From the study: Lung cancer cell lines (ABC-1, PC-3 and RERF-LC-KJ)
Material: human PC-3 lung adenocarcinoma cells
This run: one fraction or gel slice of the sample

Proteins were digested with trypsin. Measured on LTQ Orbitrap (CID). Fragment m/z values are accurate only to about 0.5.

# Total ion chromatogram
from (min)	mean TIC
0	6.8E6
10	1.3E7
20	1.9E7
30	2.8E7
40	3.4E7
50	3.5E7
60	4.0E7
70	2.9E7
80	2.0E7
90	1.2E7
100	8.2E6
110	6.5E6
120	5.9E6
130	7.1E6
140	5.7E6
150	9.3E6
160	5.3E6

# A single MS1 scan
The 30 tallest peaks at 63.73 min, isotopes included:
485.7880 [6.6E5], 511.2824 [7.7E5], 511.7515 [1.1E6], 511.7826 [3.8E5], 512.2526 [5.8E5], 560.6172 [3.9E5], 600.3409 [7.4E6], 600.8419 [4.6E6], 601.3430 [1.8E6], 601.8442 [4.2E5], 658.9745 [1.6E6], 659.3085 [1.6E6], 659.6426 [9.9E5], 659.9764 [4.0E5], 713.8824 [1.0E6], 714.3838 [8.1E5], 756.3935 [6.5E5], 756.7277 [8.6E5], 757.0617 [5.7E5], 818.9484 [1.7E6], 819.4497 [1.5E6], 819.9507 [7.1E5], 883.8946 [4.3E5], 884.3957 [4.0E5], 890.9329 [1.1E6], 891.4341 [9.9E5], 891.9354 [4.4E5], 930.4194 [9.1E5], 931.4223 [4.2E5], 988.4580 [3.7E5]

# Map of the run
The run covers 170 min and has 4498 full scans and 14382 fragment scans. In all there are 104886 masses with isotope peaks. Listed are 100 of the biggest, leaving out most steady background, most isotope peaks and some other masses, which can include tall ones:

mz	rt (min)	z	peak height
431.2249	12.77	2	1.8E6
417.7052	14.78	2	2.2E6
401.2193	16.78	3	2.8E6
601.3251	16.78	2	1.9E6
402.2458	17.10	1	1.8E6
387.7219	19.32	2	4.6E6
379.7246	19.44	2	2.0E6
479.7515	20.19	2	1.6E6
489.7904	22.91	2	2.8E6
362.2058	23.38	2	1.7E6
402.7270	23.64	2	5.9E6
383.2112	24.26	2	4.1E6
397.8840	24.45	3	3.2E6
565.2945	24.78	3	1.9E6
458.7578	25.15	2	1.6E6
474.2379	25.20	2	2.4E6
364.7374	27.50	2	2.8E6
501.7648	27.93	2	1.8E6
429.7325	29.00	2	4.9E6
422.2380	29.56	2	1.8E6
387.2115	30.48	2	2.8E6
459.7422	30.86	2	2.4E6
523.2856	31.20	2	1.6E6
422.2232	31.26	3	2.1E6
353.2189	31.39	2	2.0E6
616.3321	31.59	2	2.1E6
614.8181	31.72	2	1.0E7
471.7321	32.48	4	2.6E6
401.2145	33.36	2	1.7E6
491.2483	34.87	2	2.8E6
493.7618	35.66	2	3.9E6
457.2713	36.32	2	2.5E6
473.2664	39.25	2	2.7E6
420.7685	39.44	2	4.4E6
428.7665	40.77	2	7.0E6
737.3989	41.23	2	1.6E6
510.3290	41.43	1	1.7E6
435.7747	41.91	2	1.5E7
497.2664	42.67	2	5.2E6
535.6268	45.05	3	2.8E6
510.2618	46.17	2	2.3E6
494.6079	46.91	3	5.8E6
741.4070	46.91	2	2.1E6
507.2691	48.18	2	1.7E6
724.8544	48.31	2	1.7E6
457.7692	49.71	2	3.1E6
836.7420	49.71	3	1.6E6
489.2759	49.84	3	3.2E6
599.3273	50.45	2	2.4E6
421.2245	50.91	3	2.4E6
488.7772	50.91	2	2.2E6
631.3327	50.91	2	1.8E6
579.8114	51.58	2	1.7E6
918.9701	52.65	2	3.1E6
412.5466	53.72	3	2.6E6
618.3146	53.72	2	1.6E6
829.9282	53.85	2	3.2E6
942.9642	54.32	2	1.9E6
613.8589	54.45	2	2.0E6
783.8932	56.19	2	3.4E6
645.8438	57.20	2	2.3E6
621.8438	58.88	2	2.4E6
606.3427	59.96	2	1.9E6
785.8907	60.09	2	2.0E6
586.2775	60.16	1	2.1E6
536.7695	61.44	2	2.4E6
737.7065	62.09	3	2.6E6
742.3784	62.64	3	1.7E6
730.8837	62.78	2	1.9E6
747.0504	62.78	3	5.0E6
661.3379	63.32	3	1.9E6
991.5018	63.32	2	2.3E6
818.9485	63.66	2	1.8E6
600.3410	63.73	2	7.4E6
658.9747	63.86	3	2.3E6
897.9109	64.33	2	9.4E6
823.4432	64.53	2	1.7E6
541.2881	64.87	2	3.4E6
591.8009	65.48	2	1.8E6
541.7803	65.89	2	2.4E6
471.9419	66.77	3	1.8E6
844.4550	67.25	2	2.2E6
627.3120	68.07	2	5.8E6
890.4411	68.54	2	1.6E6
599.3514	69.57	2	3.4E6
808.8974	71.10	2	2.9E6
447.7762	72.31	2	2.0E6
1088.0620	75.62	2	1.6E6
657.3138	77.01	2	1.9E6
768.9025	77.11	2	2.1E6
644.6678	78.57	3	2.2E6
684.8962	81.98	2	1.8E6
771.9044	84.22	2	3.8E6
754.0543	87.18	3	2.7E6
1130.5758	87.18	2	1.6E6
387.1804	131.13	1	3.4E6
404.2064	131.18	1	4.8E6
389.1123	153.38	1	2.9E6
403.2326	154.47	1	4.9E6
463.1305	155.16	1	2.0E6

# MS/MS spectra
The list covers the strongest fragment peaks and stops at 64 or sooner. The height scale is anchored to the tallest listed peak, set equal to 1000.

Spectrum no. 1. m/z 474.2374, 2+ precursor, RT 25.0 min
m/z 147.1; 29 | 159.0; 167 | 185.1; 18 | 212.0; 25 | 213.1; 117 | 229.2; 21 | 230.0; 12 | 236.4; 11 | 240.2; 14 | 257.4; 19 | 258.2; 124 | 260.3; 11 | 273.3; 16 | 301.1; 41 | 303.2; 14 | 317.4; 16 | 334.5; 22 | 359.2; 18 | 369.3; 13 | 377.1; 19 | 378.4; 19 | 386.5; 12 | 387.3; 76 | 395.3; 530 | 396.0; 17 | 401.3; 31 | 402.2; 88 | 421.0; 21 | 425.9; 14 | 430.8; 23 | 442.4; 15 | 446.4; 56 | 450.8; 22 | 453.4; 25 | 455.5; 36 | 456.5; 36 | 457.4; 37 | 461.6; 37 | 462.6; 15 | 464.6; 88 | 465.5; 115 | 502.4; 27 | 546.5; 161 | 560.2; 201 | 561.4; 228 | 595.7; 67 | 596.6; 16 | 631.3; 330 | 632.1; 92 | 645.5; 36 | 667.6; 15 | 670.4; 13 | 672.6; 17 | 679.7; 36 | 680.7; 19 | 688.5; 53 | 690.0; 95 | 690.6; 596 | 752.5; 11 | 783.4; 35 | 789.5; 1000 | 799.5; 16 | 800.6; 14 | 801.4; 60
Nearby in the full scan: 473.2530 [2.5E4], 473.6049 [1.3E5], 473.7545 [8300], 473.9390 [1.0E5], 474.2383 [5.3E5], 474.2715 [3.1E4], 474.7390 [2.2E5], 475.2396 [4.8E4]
Top candidate: SAVEDEGLK
Match confidence: 0.99
Source protein: Heat shock 70 kDa protein 1A (HSPA1A, P0DMV8)
What each peak is:
  147.1 y1
  159.0 b2
  258.2 b3
  387.3 b4
  395.3 y7(2+)
  430.8 y8(2+)
  446.4 y4
  465.5 precursor-H2O(2+)
  502.4 b5
  561.4 y5
  631.3 b6
  688.5 b7
  690.6 y6
  783.4 b8-H2O
  789.5 y7
  801.4 b8

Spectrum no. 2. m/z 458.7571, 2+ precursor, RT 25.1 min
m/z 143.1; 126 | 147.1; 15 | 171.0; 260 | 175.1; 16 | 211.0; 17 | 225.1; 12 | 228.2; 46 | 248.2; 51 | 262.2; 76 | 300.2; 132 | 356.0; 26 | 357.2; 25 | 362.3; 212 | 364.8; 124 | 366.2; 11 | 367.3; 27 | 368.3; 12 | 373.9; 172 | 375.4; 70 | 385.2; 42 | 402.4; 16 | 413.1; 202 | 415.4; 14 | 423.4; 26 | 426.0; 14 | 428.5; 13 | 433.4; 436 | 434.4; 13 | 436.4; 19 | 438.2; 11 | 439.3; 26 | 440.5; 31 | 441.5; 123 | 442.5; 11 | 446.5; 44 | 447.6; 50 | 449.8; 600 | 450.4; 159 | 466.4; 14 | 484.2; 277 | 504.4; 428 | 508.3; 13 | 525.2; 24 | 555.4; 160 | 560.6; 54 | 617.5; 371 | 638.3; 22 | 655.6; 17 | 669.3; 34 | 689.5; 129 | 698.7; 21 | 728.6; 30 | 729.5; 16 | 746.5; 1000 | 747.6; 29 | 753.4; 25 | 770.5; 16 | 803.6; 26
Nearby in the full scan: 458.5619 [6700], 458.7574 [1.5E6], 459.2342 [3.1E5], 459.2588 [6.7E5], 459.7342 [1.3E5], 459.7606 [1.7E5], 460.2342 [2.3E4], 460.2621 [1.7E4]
Top candidate: AVELAANTK
Match confidence: 0.99
Source protein: Transketolase (TKT, P29401)
What each peak is:
  143.1 a2
  171.0 b2
  248.2 y2
  300.2 b3
  362.3 y3
  364.8 y7-H2O(2+)
  373.9 y7(2+)
  423.4 y8(2+)
  433.4 y4
  434.4 y4 isotope
  449.8 precursor-H2O(2+)
  484.2 b5
  504.4 y5
  555.4 b6
  617.5 y6
  669.3 b7
  728.6 y7-H2O
  729.5 y7-H2O isotope
  746.5 y7
  747.6 y7 isotope
  753.4 b8-NH3
  770.5 b8

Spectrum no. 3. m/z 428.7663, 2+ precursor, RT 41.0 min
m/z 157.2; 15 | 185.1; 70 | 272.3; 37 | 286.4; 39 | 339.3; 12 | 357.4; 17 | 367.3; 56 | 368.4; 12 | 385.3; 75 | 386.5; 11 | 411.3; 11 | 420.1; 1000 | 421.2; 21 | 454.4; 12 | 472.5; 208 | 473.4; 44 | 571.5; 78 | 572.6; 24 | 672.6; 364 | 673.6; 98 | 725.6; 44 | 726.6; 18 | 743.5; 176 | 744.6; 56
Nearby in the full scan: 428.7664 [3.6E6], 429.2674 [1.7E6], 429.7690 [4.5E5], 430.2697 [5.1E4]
Top candidate: VTIASLPR
Match confidence: 0.60
Source protein: Inositol 1,4,5-triphosphate receptor associated 2 (IRAG2, Q12912), if the peptide is right
What each peak is:
  272.3 y2
  286.4 a3
  420.1 precursor-H2O(2+)
  472.5 y4 or b5

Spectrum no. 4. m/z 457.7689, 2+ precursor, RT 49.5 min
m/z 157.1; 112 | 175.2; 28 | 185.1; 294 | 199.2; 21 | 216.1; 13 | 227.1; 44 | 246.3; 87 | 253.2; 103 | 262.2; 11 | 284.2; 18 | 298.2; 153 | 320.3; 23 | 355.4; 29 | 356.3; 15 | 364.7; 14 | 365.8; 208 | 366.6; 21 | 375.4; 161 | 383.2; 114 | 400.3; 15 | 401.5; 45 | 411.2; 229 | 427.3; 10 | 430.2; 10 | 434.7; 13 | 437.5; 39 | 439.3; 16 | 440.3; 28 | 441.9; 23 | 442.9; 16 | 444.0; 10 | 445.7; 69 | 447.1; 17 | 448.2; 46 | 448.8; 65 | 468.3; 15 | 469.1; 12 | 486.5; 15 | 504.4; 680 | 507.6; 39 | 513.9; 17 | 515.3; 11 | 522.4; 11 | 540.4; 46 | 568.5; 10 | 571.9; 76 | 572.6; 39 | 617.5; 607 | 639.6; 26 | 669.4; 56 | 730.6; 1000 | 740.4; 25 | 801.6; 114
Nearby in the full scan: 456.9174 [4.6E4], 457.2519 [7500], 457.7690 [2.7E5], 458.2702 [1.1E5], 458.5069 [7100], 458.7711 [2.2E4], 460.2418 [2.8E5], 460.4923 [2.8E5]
Top candidate: IALLEEAR
Match confidence: 0.99
Source protein: Ezrin (EZR, P15311) (or a close relative)
What each peak is:
  157.1 a2 or y1-H2O
  175.2 y1
  185.1 b2
  246.3 y2
  298.2 b3
  365.8 y6(2+)
  375.4 y3
  401.5 y7(2+)
  411.2 b4
  448.8 precursor-H2O(2+)
  504.4 y4
  540.4 b5
  617.5 y5
  669.4 b6
  730.6 y6
  740.4 b7
  801.6 y7

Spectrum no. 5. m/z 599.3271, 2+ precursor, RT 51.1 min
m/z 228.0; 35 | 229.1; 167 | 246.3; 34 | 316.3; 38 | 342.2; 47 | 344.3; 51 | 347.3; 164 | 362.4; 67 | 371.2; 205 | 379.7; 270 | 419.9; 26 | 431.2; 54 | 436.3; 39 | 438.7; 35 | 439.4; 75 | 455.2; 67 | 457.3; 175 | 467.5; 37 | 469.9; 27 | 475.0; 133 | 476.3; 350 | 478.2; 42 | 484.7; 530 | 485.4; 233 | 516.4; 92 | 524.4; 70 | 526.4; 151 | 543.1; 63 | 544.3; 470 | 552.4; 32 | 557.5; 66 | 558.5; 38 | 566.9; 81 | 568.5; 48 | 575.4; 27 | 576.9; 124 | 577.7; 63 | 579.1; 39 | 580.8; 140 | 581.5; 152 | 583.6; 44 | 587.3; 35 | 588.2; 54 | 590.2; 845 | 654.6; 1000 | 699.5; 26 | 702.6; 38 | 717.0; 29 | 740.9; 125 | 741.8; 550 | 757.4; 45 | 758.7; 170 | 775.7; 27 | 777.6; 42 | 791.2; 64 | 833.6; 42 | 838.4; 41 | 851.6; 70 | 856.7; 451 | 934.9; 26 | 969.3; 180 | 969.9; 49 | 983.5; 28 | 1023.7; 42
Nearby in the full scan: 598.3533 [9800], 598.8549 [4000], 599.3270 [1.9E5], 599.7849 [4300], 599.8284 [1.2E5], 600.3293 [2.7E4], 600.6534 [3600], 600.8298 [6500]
Top candidate: LDIDSPPITAR
Match confidence: 0.99
Source protein: Pyruvate kinase PKM (PKM, P14618)
What each peak is:
  229.1 b2
  246.3 y2
  342.2 b3
  347.3 y3
  371.2 y7(2+)
  439.4 b4-H2O
  457.3 b4
  485.4 y9(2+)
  516.4 a5
  526.4 b5-H2O
  544.3 b5
  557.5 y5
  590.2 precursor-H2O(2+)
  654.6 y6
  741.8 y7
  833.6 b8-H2O
  851.6 b8
  856.7 y8
  1023.7 b10

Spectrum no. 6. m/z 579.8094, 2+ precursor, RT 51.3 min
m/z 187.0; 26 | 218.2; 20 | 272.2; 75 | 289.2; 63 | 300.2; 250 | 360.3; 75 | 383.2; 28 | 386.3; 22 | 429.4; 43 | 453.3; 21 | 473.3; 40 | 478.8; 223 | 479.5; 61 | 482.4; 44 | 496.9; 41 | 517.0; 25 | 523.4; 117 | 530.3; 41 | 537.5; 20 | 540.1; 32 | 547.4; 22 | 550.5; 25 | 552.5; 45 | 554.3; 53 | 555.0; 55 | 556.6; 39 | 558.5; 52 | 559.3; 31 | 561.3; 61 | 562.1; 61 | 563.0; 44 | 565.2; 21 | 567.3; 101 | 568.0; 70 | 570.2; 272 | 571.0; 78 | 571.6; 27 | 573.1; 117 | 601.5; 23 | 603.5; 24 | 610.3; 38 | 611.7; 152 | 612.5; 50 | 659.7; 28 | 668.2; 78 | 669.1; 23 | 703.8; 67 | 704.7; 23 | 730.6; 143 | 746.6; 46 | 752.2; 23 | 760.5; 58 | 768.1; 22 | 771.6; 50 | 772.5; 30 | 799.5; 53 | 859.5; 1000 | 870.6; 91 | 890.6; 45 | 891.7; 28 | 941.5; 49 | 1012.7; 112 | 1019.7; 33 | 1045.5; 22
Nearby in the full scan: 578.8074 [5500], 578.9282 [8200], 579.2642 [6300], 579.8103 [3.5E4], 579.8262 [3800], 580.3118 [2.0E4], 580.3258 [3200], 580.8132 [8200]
Top candidate: LWEEQLAAAK
Match confidence: 0.99
Source protein: Glucosidase 2 subunit beta (PRKCSH, P14314)
What each peak is:
  218.2 y2
  289.2 y3
  300.2 b2
  360.3 y4
  429.4 b3
  473.3 y5
  523.4 y9(2+)
  530.3 a4
  558.5 b4
  601.5 y6
  730.6 y7
  799.5 b6
  859.5 y8
  870.6 b7
  941.5 b8
  1012.7 b9
  1045.5 y9

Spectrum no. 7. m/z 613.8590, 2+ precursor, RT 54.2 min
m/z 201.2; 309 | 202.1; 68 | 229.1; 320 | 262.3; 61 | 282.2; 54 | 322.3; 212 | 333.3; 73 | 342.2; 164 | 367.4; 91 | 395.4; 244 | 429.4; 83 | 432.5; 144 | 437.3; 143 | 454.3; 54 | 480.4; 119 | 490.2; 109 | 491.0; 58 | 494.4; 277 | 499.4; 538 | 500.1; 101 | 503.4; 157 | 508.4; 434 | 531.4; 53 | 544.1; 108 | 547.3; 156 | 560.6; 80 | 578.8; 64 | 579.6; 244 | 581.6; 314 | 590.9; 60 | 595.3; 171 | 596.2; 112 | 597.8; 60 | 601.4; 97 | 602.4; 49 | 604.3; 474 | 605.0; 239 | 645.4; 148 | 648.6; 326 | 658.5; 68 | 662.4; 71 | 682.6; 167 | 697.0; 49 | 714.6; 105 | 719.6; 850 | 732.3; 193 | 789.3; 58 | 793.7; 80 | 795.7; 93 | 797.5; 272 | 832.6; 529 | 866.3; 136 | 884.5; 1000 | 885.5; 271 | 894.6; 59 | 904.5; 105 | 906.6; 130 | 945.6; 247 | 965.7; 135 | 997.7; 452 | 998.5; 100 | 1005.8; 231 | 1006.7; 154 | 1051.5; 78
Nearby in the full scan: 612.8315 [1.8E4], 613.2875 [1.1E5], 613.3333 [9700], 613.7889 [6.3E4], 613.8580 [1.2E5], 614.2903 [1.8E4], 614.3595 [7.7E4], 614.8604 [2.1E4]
Top candidate: APILIATDVASR
Match confidence: 0.99
Source protein: Probable ATP-dependent RNA helicase DDX5 (DDX5, P17844) (or a close relative)
What each peak is:
  262.3 y2
  282.2 b3
  333.3 y3
  367.4 a4
  395.4 b4
  432.5 y4
  480.4 a5
  508.4 b5
  547.3 y5
  578.8 y11(2+)
  579.6 b6
  648.6 y6
  662.4 b7-H2O
  719.6 y7
  795.7 b8
  832.6 y8
  894.6 b9
  945.6 y9
  965.7 b10

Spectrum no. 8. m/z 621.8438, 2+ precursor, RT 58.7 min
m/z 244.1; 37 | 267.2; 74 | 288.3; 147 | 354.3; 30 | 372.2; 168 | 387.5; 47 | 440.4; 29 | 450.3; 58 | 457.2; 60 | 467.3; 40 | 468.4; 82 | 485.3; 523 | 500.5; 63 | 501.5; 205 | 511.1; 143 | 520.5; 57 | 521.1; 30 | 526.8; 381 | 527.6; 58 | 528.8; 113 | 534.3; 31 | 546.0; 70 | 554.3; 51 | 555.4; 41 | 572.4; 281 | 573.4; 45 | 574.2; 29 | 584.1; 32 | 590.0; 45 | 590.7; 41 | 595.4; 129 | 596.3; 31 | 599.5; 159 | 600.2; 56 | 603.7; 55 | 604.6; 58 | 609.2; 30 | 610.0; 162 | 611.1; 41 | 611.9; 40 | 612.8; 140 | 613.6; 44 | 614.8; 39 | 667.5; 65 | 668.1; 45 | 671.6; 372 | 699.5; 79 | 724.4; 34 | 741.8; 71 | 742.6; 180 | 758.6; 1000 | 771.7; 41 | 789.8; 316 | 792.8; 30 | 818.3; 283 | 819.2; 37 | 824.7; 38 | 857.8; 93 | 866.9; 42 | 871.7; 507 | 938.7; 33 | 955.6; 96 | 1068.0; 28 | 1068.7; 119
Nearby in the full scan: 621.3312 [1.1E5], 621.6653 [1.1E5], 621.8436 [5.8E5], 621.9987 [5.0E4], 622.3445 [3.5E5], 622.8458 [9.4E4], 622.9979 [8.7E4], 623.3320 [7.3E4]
Top candidate: DAGQISGLNVLR
Match confidence: 0.99
Source protein: Stress-70 protein, mitochondrial (HSPA9, P38646)
What each peak is:
  288.3 y2
  354.3 b4-H2O
  372.2 b4
  387.5 y3
  467.3 b5-H2O
  468.4 b5-NH3
  485.3 b5
  501.5 y4
  528.8 y10(2+)
  554.3 b6-H2O
  572.4 b6
  573.4 b6 isotope
  612.8 precursor-H2O(2+)
  671.6 y6
  724.4 b8-H2O
  742.6 b8
  758.6 y7
  871.7 y8
  938.7 b10-NH3
  955.6 b10
  1068.7 b11

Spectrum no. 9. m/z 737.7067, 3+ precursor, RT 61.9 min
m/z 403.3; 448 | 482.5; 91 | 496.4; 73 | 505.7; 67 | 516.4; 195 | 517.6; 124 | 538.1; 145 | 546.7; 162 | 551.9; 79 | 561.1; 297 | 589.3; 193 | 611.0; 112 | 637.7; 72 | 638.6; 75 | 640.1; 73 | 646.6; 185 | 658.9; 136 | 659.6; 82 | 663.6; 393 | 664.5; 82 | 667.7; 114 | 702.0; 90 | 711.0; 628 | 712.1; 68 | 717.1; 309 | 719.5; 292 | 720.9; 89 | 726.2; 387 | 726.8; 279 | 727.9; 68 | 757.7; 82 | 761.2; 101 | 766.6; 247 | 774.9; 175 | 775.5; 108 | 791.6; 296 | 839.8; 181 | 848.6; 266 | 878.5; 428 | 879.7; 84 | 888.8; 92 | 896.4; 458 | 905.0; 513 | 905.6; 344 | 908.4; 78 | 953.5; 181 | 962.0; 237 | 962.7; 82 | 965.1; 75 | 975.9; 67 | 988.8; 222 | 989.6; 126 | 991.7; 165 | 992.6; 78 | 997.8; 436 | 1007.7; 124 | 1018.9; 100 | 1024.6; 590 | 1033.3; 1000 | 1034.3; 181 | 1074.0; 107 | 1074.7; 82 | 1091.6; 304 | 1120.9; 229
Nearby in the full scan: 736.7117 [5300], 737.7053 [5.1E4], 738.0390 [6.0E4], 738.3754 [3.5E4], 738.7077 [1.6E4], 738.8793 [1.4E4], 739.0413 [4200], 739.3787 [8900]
Top candidate: LGEHNIDVLEGNEQFINAAK
Match confidence: 0.99
Source protein: Trypsin (P00761, Sus scrofa), a common contaminant
What each peak is:
  403.3 y4
  496.4 b9(2+)
  516.4 y5
  546.7 y10(2+)
  551.9 b10-H2O(2+)
  561.1 b10(2+)
  589.3 b11(2+)
  611.0 y11(2+)
  646.6 b12(2+)
  663.6 y6
  667.7 y12(2+)
  702.0 b13-H2O(2+)
  711.0 b13(2+)
  717.1 y13(2+)
  791.6 y7
  848.6 b15(2+)
  878.5 b8
  879.7 b8 isotope
  905.0 b16(2+)
  962.0 b17(2+)
  988.8 b18-H2O(2+)
  991.7 b9
  992.6 b9 isotope
  997.8 b18(2+)
  1033.3 b19(2+)
  1091.6 y10

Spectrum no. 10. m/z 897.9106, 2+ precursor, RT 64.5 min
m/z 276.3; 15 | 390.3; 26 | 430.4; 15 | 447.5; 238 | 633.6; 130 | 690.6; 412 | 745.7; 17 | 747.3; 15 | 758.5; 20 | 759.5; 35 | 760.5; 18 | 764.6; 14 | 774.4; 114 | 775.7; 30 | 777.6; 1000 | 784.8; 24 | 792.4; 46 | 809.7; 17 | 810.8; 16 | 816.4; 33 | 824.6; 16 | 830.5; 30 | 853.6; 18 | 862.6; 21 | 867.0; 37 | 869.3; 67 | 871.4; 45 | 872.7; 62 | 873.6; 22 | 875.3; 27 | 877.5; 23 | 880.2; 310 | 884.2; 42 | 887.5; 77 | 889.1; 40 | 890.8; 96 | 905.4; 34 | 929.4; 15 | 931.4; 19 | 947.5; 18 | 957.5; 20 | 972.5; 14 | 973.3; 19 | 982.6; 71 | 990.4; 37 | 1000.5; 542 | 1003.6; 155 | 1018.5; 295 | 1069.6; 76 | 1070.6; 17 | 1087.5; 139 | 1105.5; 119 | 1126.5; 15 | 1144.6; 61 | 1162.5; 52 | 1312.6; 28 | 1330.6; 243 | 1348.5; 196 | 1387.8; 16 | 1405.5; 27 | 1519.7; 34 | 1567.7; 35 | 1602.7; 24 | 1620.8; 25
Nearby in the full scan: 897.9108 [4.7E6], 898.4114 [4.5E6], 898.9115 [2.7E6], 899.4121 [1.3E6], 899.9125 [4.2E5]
Top candidate: TGTTGQSGAESGTTEPSAR
Match confidence: 0.90
Source protein: Mucin-19 (MUC19, Q7Z5P9)
What each peak is:
  390.3 a5
  430.4 y4
  633.6 b7
  690.6 b8
  862.6 a10
  872.7 b10-H2O
  889.1 precursor-H2O(2+)
  890.8 b10
  1087.5 y11-H2O
  1105.5 y11
  1144.6 y12-H2O
  1348.5 b15-NH3
  1602.7 b18-H2O
  1620.8 b18

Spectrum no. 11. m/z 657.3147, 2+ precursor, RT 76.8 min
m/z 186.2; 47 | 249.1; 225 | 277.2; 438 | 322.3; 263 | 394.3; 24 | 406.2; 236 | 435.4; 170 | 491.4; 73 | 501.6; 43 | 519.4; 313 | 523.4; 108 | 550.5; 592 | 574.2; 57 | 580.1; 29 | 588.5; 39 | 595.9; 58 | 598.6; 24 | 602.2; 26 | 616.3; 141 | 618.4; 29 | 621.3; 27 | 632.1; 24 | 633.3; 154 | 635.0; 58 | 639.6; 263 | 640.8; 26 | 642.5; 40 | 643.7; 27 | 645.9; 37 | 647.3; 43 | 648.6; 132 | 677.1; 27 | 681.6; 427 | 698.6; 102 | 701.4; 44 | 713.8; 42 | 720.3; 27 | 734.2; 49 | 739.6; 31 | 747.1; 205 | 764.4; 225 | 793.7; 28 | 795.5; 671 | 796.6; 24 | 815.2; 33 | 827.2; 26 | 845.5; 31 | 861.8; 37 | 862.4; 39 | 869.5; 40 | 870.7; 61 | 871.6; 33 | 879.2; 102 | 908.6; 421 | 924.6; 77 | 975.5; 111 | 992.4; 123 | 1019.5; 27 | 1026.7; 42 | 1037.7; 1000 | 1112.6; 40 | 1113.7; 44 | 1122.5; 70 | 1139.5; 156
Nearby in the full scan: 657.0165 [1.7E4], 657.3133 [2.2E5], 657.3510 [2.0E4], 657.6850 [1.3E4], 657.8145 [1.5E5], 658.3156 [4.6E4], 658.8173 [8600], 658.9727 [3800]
Top candidate: FEELNMDLFR
Match confidence: 0.99
Source protein: Endoplasmic reticulum chaperone BiP (HSPA5, P11021)
What each peak is:
  249.1 a2
  277.2 b2
  322.3 y2
  406.2 b3
  435.4 y3
  491.4 a4
  519.4 b4
  550.5 y4
  616.3 b5-NH3
  633.3 b5
  648.6 precursor-H2O(2+)
  681.6 y5
  764.4 b6
  795.5 y6
  796.6 y6 isotope
  862.4 b7-NH3
  908.6 y7
  975.5 b8-NH3
  992.4 b8
  1019.5 y8-H2O
  1037.7 y8
  1122.5 b9-NH3
  1139.5 b9

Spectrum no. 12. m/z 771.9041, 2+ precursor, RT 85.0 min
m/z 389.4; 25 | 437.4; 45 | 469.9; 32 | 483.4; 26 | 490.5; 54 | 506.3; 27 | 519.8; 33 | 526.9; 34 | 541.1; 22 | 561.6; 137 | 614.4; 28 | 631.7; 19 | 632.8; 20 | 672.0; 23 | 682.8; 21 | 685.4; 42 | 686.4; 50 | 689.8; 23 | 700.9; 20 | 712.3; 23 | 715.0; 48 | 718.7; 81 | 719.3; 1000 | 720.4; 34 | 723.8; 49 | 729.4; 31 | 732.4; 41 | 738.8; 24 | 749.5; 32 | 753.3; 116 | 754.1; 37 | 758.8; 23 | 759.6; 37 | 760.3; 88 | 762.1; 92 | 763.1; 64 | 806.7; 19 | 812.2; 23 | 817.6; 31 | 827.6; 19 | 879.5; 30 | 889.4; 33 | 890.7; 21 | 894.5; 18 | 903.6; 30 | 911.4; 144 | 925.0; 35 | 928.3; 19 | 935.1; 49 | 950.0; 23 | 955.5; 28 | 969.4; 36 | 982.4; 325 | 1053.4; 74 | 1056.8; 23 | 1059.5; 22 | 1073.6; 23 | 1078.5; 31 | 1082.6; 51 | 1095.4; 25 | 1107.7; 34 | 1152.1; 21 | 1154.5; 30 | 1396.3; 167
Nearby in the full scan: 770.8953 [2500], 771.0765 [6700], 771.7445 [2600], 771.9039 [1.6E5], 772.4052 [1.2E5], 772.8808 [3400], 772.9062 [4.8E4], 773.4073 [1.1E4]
Top candidate: [Acetyl]-AAGVEAAAEVAATEIK
Match confidence: 0.99
Source protein: Heterogeneous nuclear ribonucleoprotein M (HNRNPM, P52272)
What each peak is:
  541.1 b6
  561.6 y5
  812.2 b9
  911.4 b10
  982.4 b11
  1053.4 b12
  1073.6 y11
  1154.5 b13
  1396.3 b15

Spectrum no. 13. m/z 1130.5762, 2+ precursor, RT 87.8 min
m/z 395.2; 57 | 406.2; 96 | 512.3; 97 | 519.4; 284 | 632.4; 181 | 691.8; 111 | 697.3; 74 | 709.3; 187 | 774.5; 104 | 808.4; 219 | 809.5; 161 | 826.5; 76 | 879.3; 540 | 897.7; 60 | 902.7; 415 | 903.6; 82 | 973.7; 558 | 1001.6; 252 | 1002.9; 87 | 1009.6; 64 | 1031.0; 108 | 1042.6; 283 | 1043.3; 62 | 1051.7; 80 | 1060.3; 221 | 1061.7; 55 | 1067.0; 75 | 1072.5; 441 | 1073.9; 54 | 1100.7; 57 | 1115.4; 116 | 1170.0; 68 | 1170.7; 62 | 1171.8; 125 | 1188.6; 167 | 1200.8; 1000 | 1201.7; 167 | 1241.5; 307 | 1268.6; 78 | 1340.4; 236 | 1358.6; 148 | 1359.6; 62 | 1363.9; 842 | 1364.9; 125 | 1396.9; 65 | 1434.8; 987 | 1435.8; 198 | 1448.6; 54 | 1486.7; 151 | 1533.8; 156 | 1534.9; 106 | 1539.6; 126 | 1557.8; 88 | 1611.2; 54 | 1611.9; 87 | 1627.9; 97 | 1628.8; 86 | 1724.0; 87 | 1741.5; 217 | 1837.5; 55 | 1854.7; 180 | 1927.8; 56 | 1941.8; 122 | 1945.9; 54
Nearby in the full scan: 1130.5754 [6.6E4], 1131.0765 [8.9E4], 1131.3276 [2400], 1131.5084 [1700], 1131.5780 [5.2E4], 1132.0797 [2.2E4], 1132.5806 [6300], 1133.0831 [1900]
Top candidate: SINPDEAVAYGAAVQAAILSGDK
Match confidence: 0.99
Source protein: Heat shock cognate 71 kDa protein (HSPA8, P11142)
What each peak is:
  395.2 b4-NH3
  406.2 y4
  519.4 y5
  632.4 y6
  709.3 b7-H2O
  774.5 y8
  808.4 b8-H2O
  826.5 b8
  879.3 b9-H2O
  902.7 y9
  903.6 y9 isotope
  973.7 y20(2+)
  1001.6 y10
  1031.0 y21(2+)
  1042.6 b10-H2O
  1060.3 b10
  1072.5 y11
  1100.7 b11-NH3
  1188.6 b12
  1200.8 y13
  1201.7 y13 isotope
  1241.5 b13-H2O
  1358.6 b14
  1359.6 b14 isotope
  1363.9 y14
  1364.9 y14 isotope
  1434.8 y15
  1435.8 y15 isotope
  1486.7 b15
  1533.8 y16
  1534.9 y16 isotope
  1539.6 b16-H2O
  1557.8 b16
  1611.9 b17-NH3
  1724.0 b18-H2O
  1854.7 b19
  1927.8 y20-H2O
  1941.8 b20
  1945.9 y20

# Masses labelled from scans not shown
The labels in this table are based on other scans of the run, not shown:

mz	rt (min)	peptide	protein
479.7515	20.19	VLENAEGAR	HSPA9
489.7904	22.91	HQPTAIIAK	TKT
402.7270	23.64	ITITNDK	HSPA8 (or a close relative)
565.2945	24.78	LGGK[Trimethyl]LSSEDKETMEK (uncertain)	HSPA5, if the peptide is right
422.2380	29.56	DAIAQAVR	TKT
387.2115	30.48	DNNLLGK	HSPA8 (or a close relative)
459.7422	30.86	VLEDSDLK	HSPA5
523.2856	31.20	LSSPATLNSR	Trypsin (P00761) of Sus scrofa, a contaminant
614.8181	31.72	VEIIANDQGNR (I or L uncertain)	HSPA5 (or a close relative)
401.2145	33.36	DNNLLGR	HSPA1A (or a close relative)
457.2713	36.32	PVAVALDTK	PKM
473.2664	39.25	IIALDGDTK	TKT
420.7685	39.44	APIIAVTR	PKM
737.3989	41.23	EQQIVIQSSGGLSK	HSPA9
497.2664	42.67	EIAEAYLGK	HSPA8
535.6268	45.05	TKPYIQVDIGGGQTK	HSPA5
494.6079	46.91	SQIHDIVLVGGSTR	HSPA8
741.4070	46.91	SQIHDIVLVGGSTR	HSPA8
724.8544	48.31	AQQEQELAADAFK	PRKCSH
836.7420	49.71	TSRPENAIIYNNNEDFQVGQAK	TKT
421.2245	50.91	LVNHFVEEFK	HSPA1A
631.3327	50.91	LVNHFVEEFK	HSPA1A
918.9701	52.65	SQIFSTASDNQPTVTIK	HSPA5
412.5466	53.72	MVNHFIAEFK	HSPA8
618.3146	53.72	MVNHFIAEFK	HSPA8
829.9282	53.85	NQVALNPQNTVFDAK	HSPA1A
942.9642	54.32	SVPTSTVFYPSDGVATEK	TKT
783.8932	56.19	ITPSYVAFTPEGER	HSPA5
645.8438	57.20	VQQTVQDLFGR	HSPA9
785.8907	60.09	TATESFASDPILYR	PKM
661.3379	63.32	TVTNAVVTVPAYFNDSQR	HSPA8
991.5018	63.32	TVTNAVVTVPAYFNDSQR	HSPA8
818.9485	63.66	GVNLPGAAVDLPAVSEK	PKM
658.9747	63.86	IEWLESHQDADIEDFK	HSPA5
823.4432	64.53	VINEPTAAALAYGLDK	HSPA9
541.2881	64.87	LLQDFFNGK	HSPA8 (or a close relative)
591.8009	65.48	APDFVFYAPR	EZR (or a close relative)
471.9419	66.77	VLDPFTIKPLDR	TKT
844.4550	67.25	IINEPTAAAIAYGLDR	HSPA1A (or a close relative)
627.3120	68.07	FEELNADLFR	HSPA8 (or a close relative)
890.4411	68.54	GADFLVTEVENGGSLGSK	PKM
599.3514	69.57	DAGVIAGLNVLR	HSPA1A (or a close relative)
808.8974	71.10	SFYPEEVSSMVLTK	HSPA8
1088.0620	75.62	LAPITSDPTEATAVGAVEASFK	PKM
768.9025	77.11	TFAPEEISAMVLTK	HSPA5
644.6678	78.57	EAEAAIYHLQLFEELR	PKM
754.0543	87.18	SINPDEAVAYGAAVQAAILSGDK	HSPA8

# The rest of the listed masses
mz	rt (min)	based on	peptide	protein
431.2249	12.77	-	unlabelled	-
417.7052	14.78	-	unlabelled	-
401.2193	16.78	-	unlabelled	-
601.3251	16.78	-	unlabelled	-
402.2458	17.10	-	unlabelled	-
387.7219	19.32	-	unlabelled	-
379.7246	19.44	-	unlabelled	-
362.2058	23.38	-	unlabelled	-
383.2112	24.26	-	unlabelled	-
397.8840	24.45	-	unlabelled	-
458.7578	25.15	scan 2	AVELAANTK	TKT
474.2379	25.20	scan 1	SAVEDEGLK	HSPA1A
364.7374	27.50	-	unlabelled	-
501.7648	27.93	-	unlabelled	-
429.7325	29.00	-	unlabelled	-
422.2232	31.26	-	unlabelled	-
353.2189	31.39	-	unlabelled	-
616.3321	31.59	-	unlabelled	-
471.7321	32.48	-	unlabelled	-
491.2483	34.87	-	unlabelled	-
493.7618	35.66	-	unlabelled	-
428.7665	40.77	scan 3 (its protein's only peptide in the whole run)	VTIASLPR (uncertain)	IRAG2, if the peptide is right (rests on one peptide)
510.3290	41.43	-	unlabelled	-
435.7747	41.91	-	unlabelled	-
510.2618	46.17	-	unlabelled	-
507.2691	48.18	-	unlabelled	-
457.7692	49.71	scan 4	IALLEEAR	EZR (or a close relative)
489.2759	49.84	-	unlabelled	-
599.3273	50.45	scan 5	LDIDSPPITAR	PKM
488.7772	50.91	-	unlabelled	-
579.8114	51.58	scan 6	LWEEQLAAAK	PRKCSH
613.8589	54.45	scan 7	APILIATDVASR	DDX5 (or a close relative)
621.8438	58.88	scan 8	DAGQISGLNVLR	HSPA9
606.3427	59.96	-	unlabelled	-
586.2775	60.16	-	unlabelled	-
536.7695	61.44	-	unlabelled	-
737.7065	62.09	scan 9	LGEHNIDVLEGNEQFINAAK	Trypsin (P00761) of Sus scrofa, a contaminant
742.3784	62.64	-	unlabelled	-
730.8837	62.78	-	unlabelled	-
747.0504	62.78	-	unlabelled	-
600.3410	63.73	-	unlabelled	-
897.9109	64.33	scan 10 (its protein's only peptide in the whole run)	TGTTGQSGAESGTTEPSAR	MUC19 (rests on one peptide)
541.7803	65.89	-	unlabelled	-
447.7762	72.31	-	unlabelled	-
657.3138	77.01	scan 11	FEELNMDLFR	HSPA5
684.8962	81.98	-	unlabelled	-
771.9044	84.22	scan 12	[Acetyl]-AAGVEAAAEVAATEIK	HNRNPM
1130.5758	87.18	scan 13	SINPDEAVAYGAAVQAAILSGDK	HSPA8
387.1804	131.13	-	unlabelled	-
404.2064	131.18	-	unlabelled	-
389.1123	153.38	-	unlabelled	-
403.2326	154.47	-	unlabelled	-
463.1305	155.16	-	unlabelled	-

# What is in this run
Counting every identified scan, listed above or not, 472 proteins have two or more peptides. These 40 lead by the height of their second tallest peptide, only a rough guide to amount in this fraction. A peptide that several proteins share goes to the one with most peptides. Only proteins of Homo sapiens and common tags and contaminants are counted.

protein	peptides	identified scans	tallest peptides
Endoplasmic reticulum chaperone BiP (HSPA5, P11021)	39	87	1.0E7 9.4E6 4.7E6
Heat shock cognate 71 kDa protein (HSPA8, P11142)	35	88	8.3E6 5.9E6 5.8E6
Pyruvate kinase PKM (PKM, P14618)	35	64	4.4E6 3.4E6 2.5E6
Heat shock 70 kDa protein 1A (HSPA1A, P0DMV8)	21	46	3.4E6 3.2E6 2.9E6
Transketolase (TKT, P29401)	28	43	2.8E6 2.7E6 1.9E6
Ezrin (EZR, P15311)	30	52	3.1E6 2.6E6 2.6E6
Trypsin (P00761, Sus scrofa), a common contaminant	6	16	1.2E7 2.6E6 1.6E6
Stress-70 protein, mitochondrial (HSPA9, P38646)	33	61	2.8E6 2.4E6 2.3E6
Heterogeneous nuclear ribonucleoprotein M (HNRNPM, P52272)	41	90	3.8E6 1.9E6 1.3E6
Glucosidase 2 subunit beta (PRKCSH, P14314)	15	24	1.7E6 1.7E6 1.5E6
Glycine--tRNA ligase (GARS1, P41250)	34	50	1.6E6 1.4E6 1.4E6
Elongation factor 1-alpha 1 (EEF1A1, P68104) (or a close relative)	13	18	1.5E6 1.4E6 1.1E6
Heterogeneous nuclear ribonucleoprotein Q (SYNCRIP, O60506)	22	29	1.3E6 1.3E6 8.8E5
Polyadenylate-binding protein 1 (PABPC1, P11940)	30	55	1.3E6 1.1E6 1.1E6
Protein disulfide-isomerase A4 (PDIA4, P13667)	29	45	1.2E6 1.1E6 1.0E6
Heat shock protein HSP 90-beta (HSP90AB1, P08238)	25	31	1.4E6 1.1E6 1.1E6
X-ray repair cross-complementing protein 6 (XRCC6, P12956)	23	34	9.6E5 9.6E5 9.0E5
Trifunctional enzyme subunit alpha, mitochondrial (HADHA, P40939)	29	57	9.7E5 9.4E5 9.3E5
V-type proton ATPase catalytic subunit A (ATP6V1A, P38606)	29	40	1.0E6 8.7E5 8.3E5
Far upstream element-binding protein 1 (FUBP1, Q96AE4)	20	31	8.9E5 8.5E5 8.2E5
60 kDa heat shock protein, mitochondrial (HSPD1, P10809)	27	36	9.8E5 8.3E5 7.3E5
ATP-dependent RNA helicase DDX3X (DDX3X, O00571)	28	44	8.6E5 8.1E5 6.4E5
Myristoylated alanine-rich C-kinase substrate (MARCKS, P29966)	12	19	9.1E5 7.9E5 4.8E5
Keratin, type II cytoskeletal 8 (KRT8, P05787)	29	38	7.9E5 7.6E5 7.5E5
Probable ATP-dependent RNA helicase DDX5 (DDX5, P17844)	14	16	2.0E6 7.5E5 5.8E5
Tubulin alpha-1B chain (TUBA1B, P68363) (or a close relative)	11	20	7.8E5 7.4E5 7.4E5
Hematopoietic lineage cell-specific protein (HCLS1, P14317)	16	28	7.2E5 6.8E5 6.4E5
Sorting nexin-2 (SNX2, O60749)	18	27	9.8E5 6.7E5 6.2E5
Insulin-like growth factor 2 mRNA-binding protein 3 (IGF2BP3, O00425)	21	29	8.8E5 6.6E5 5.5E5
Intercellular adhesion molecule 1 (ICAM1, P05362)	8	11	6.6E5 6.5E5 5.4E5
Protein disulfide-isomerase (P4HB, P07237)	24	32	9.6E5 6.3E5 6.3E5
Heterogeneous nuclear ribonucleoprotein K (HNRNPK, P61978)	13	21	9.7E5 6.2E5 5.7E5
Probable ATP-dependent RNA helicase DDX17 (DDX17, Q92841)	13	18	6.7E5 6.0E5 5.9E5
Polyadenylate-binding protein 4 (PABPC4, Q13310)	12	13	7.8E5 5.9E5 5.9E5
Lamin-B1 (LMNB1, P20700)	25	33	6.3E5 5.8E5 4.7E5
Succinate dehydrogenase [ubiquinone] flavoprotein subunit, mitochondrial (SDHA, P31040)	21	31	8.5E5 5.8E5 5.8E5
Ubiquitin-ribosomal protein eL40 fusion protein (UBA52, P62987) (or a close relative)	3	3	6.3E5 5.8E5 4.3E5
Far upstream element-binding protein 2 (KHSRP, Q92945)	24	30	6.7E5 5.7E5 5.0E5
Src substrate cortactin (CTTN, Q14247)	21	26	6.6E5 5.6E5 5.6E5
Actin, cytoplasmic 1 (ACTB, P60709) (or a close relative)	12	17	8.8E5 5.6E5 5.0E5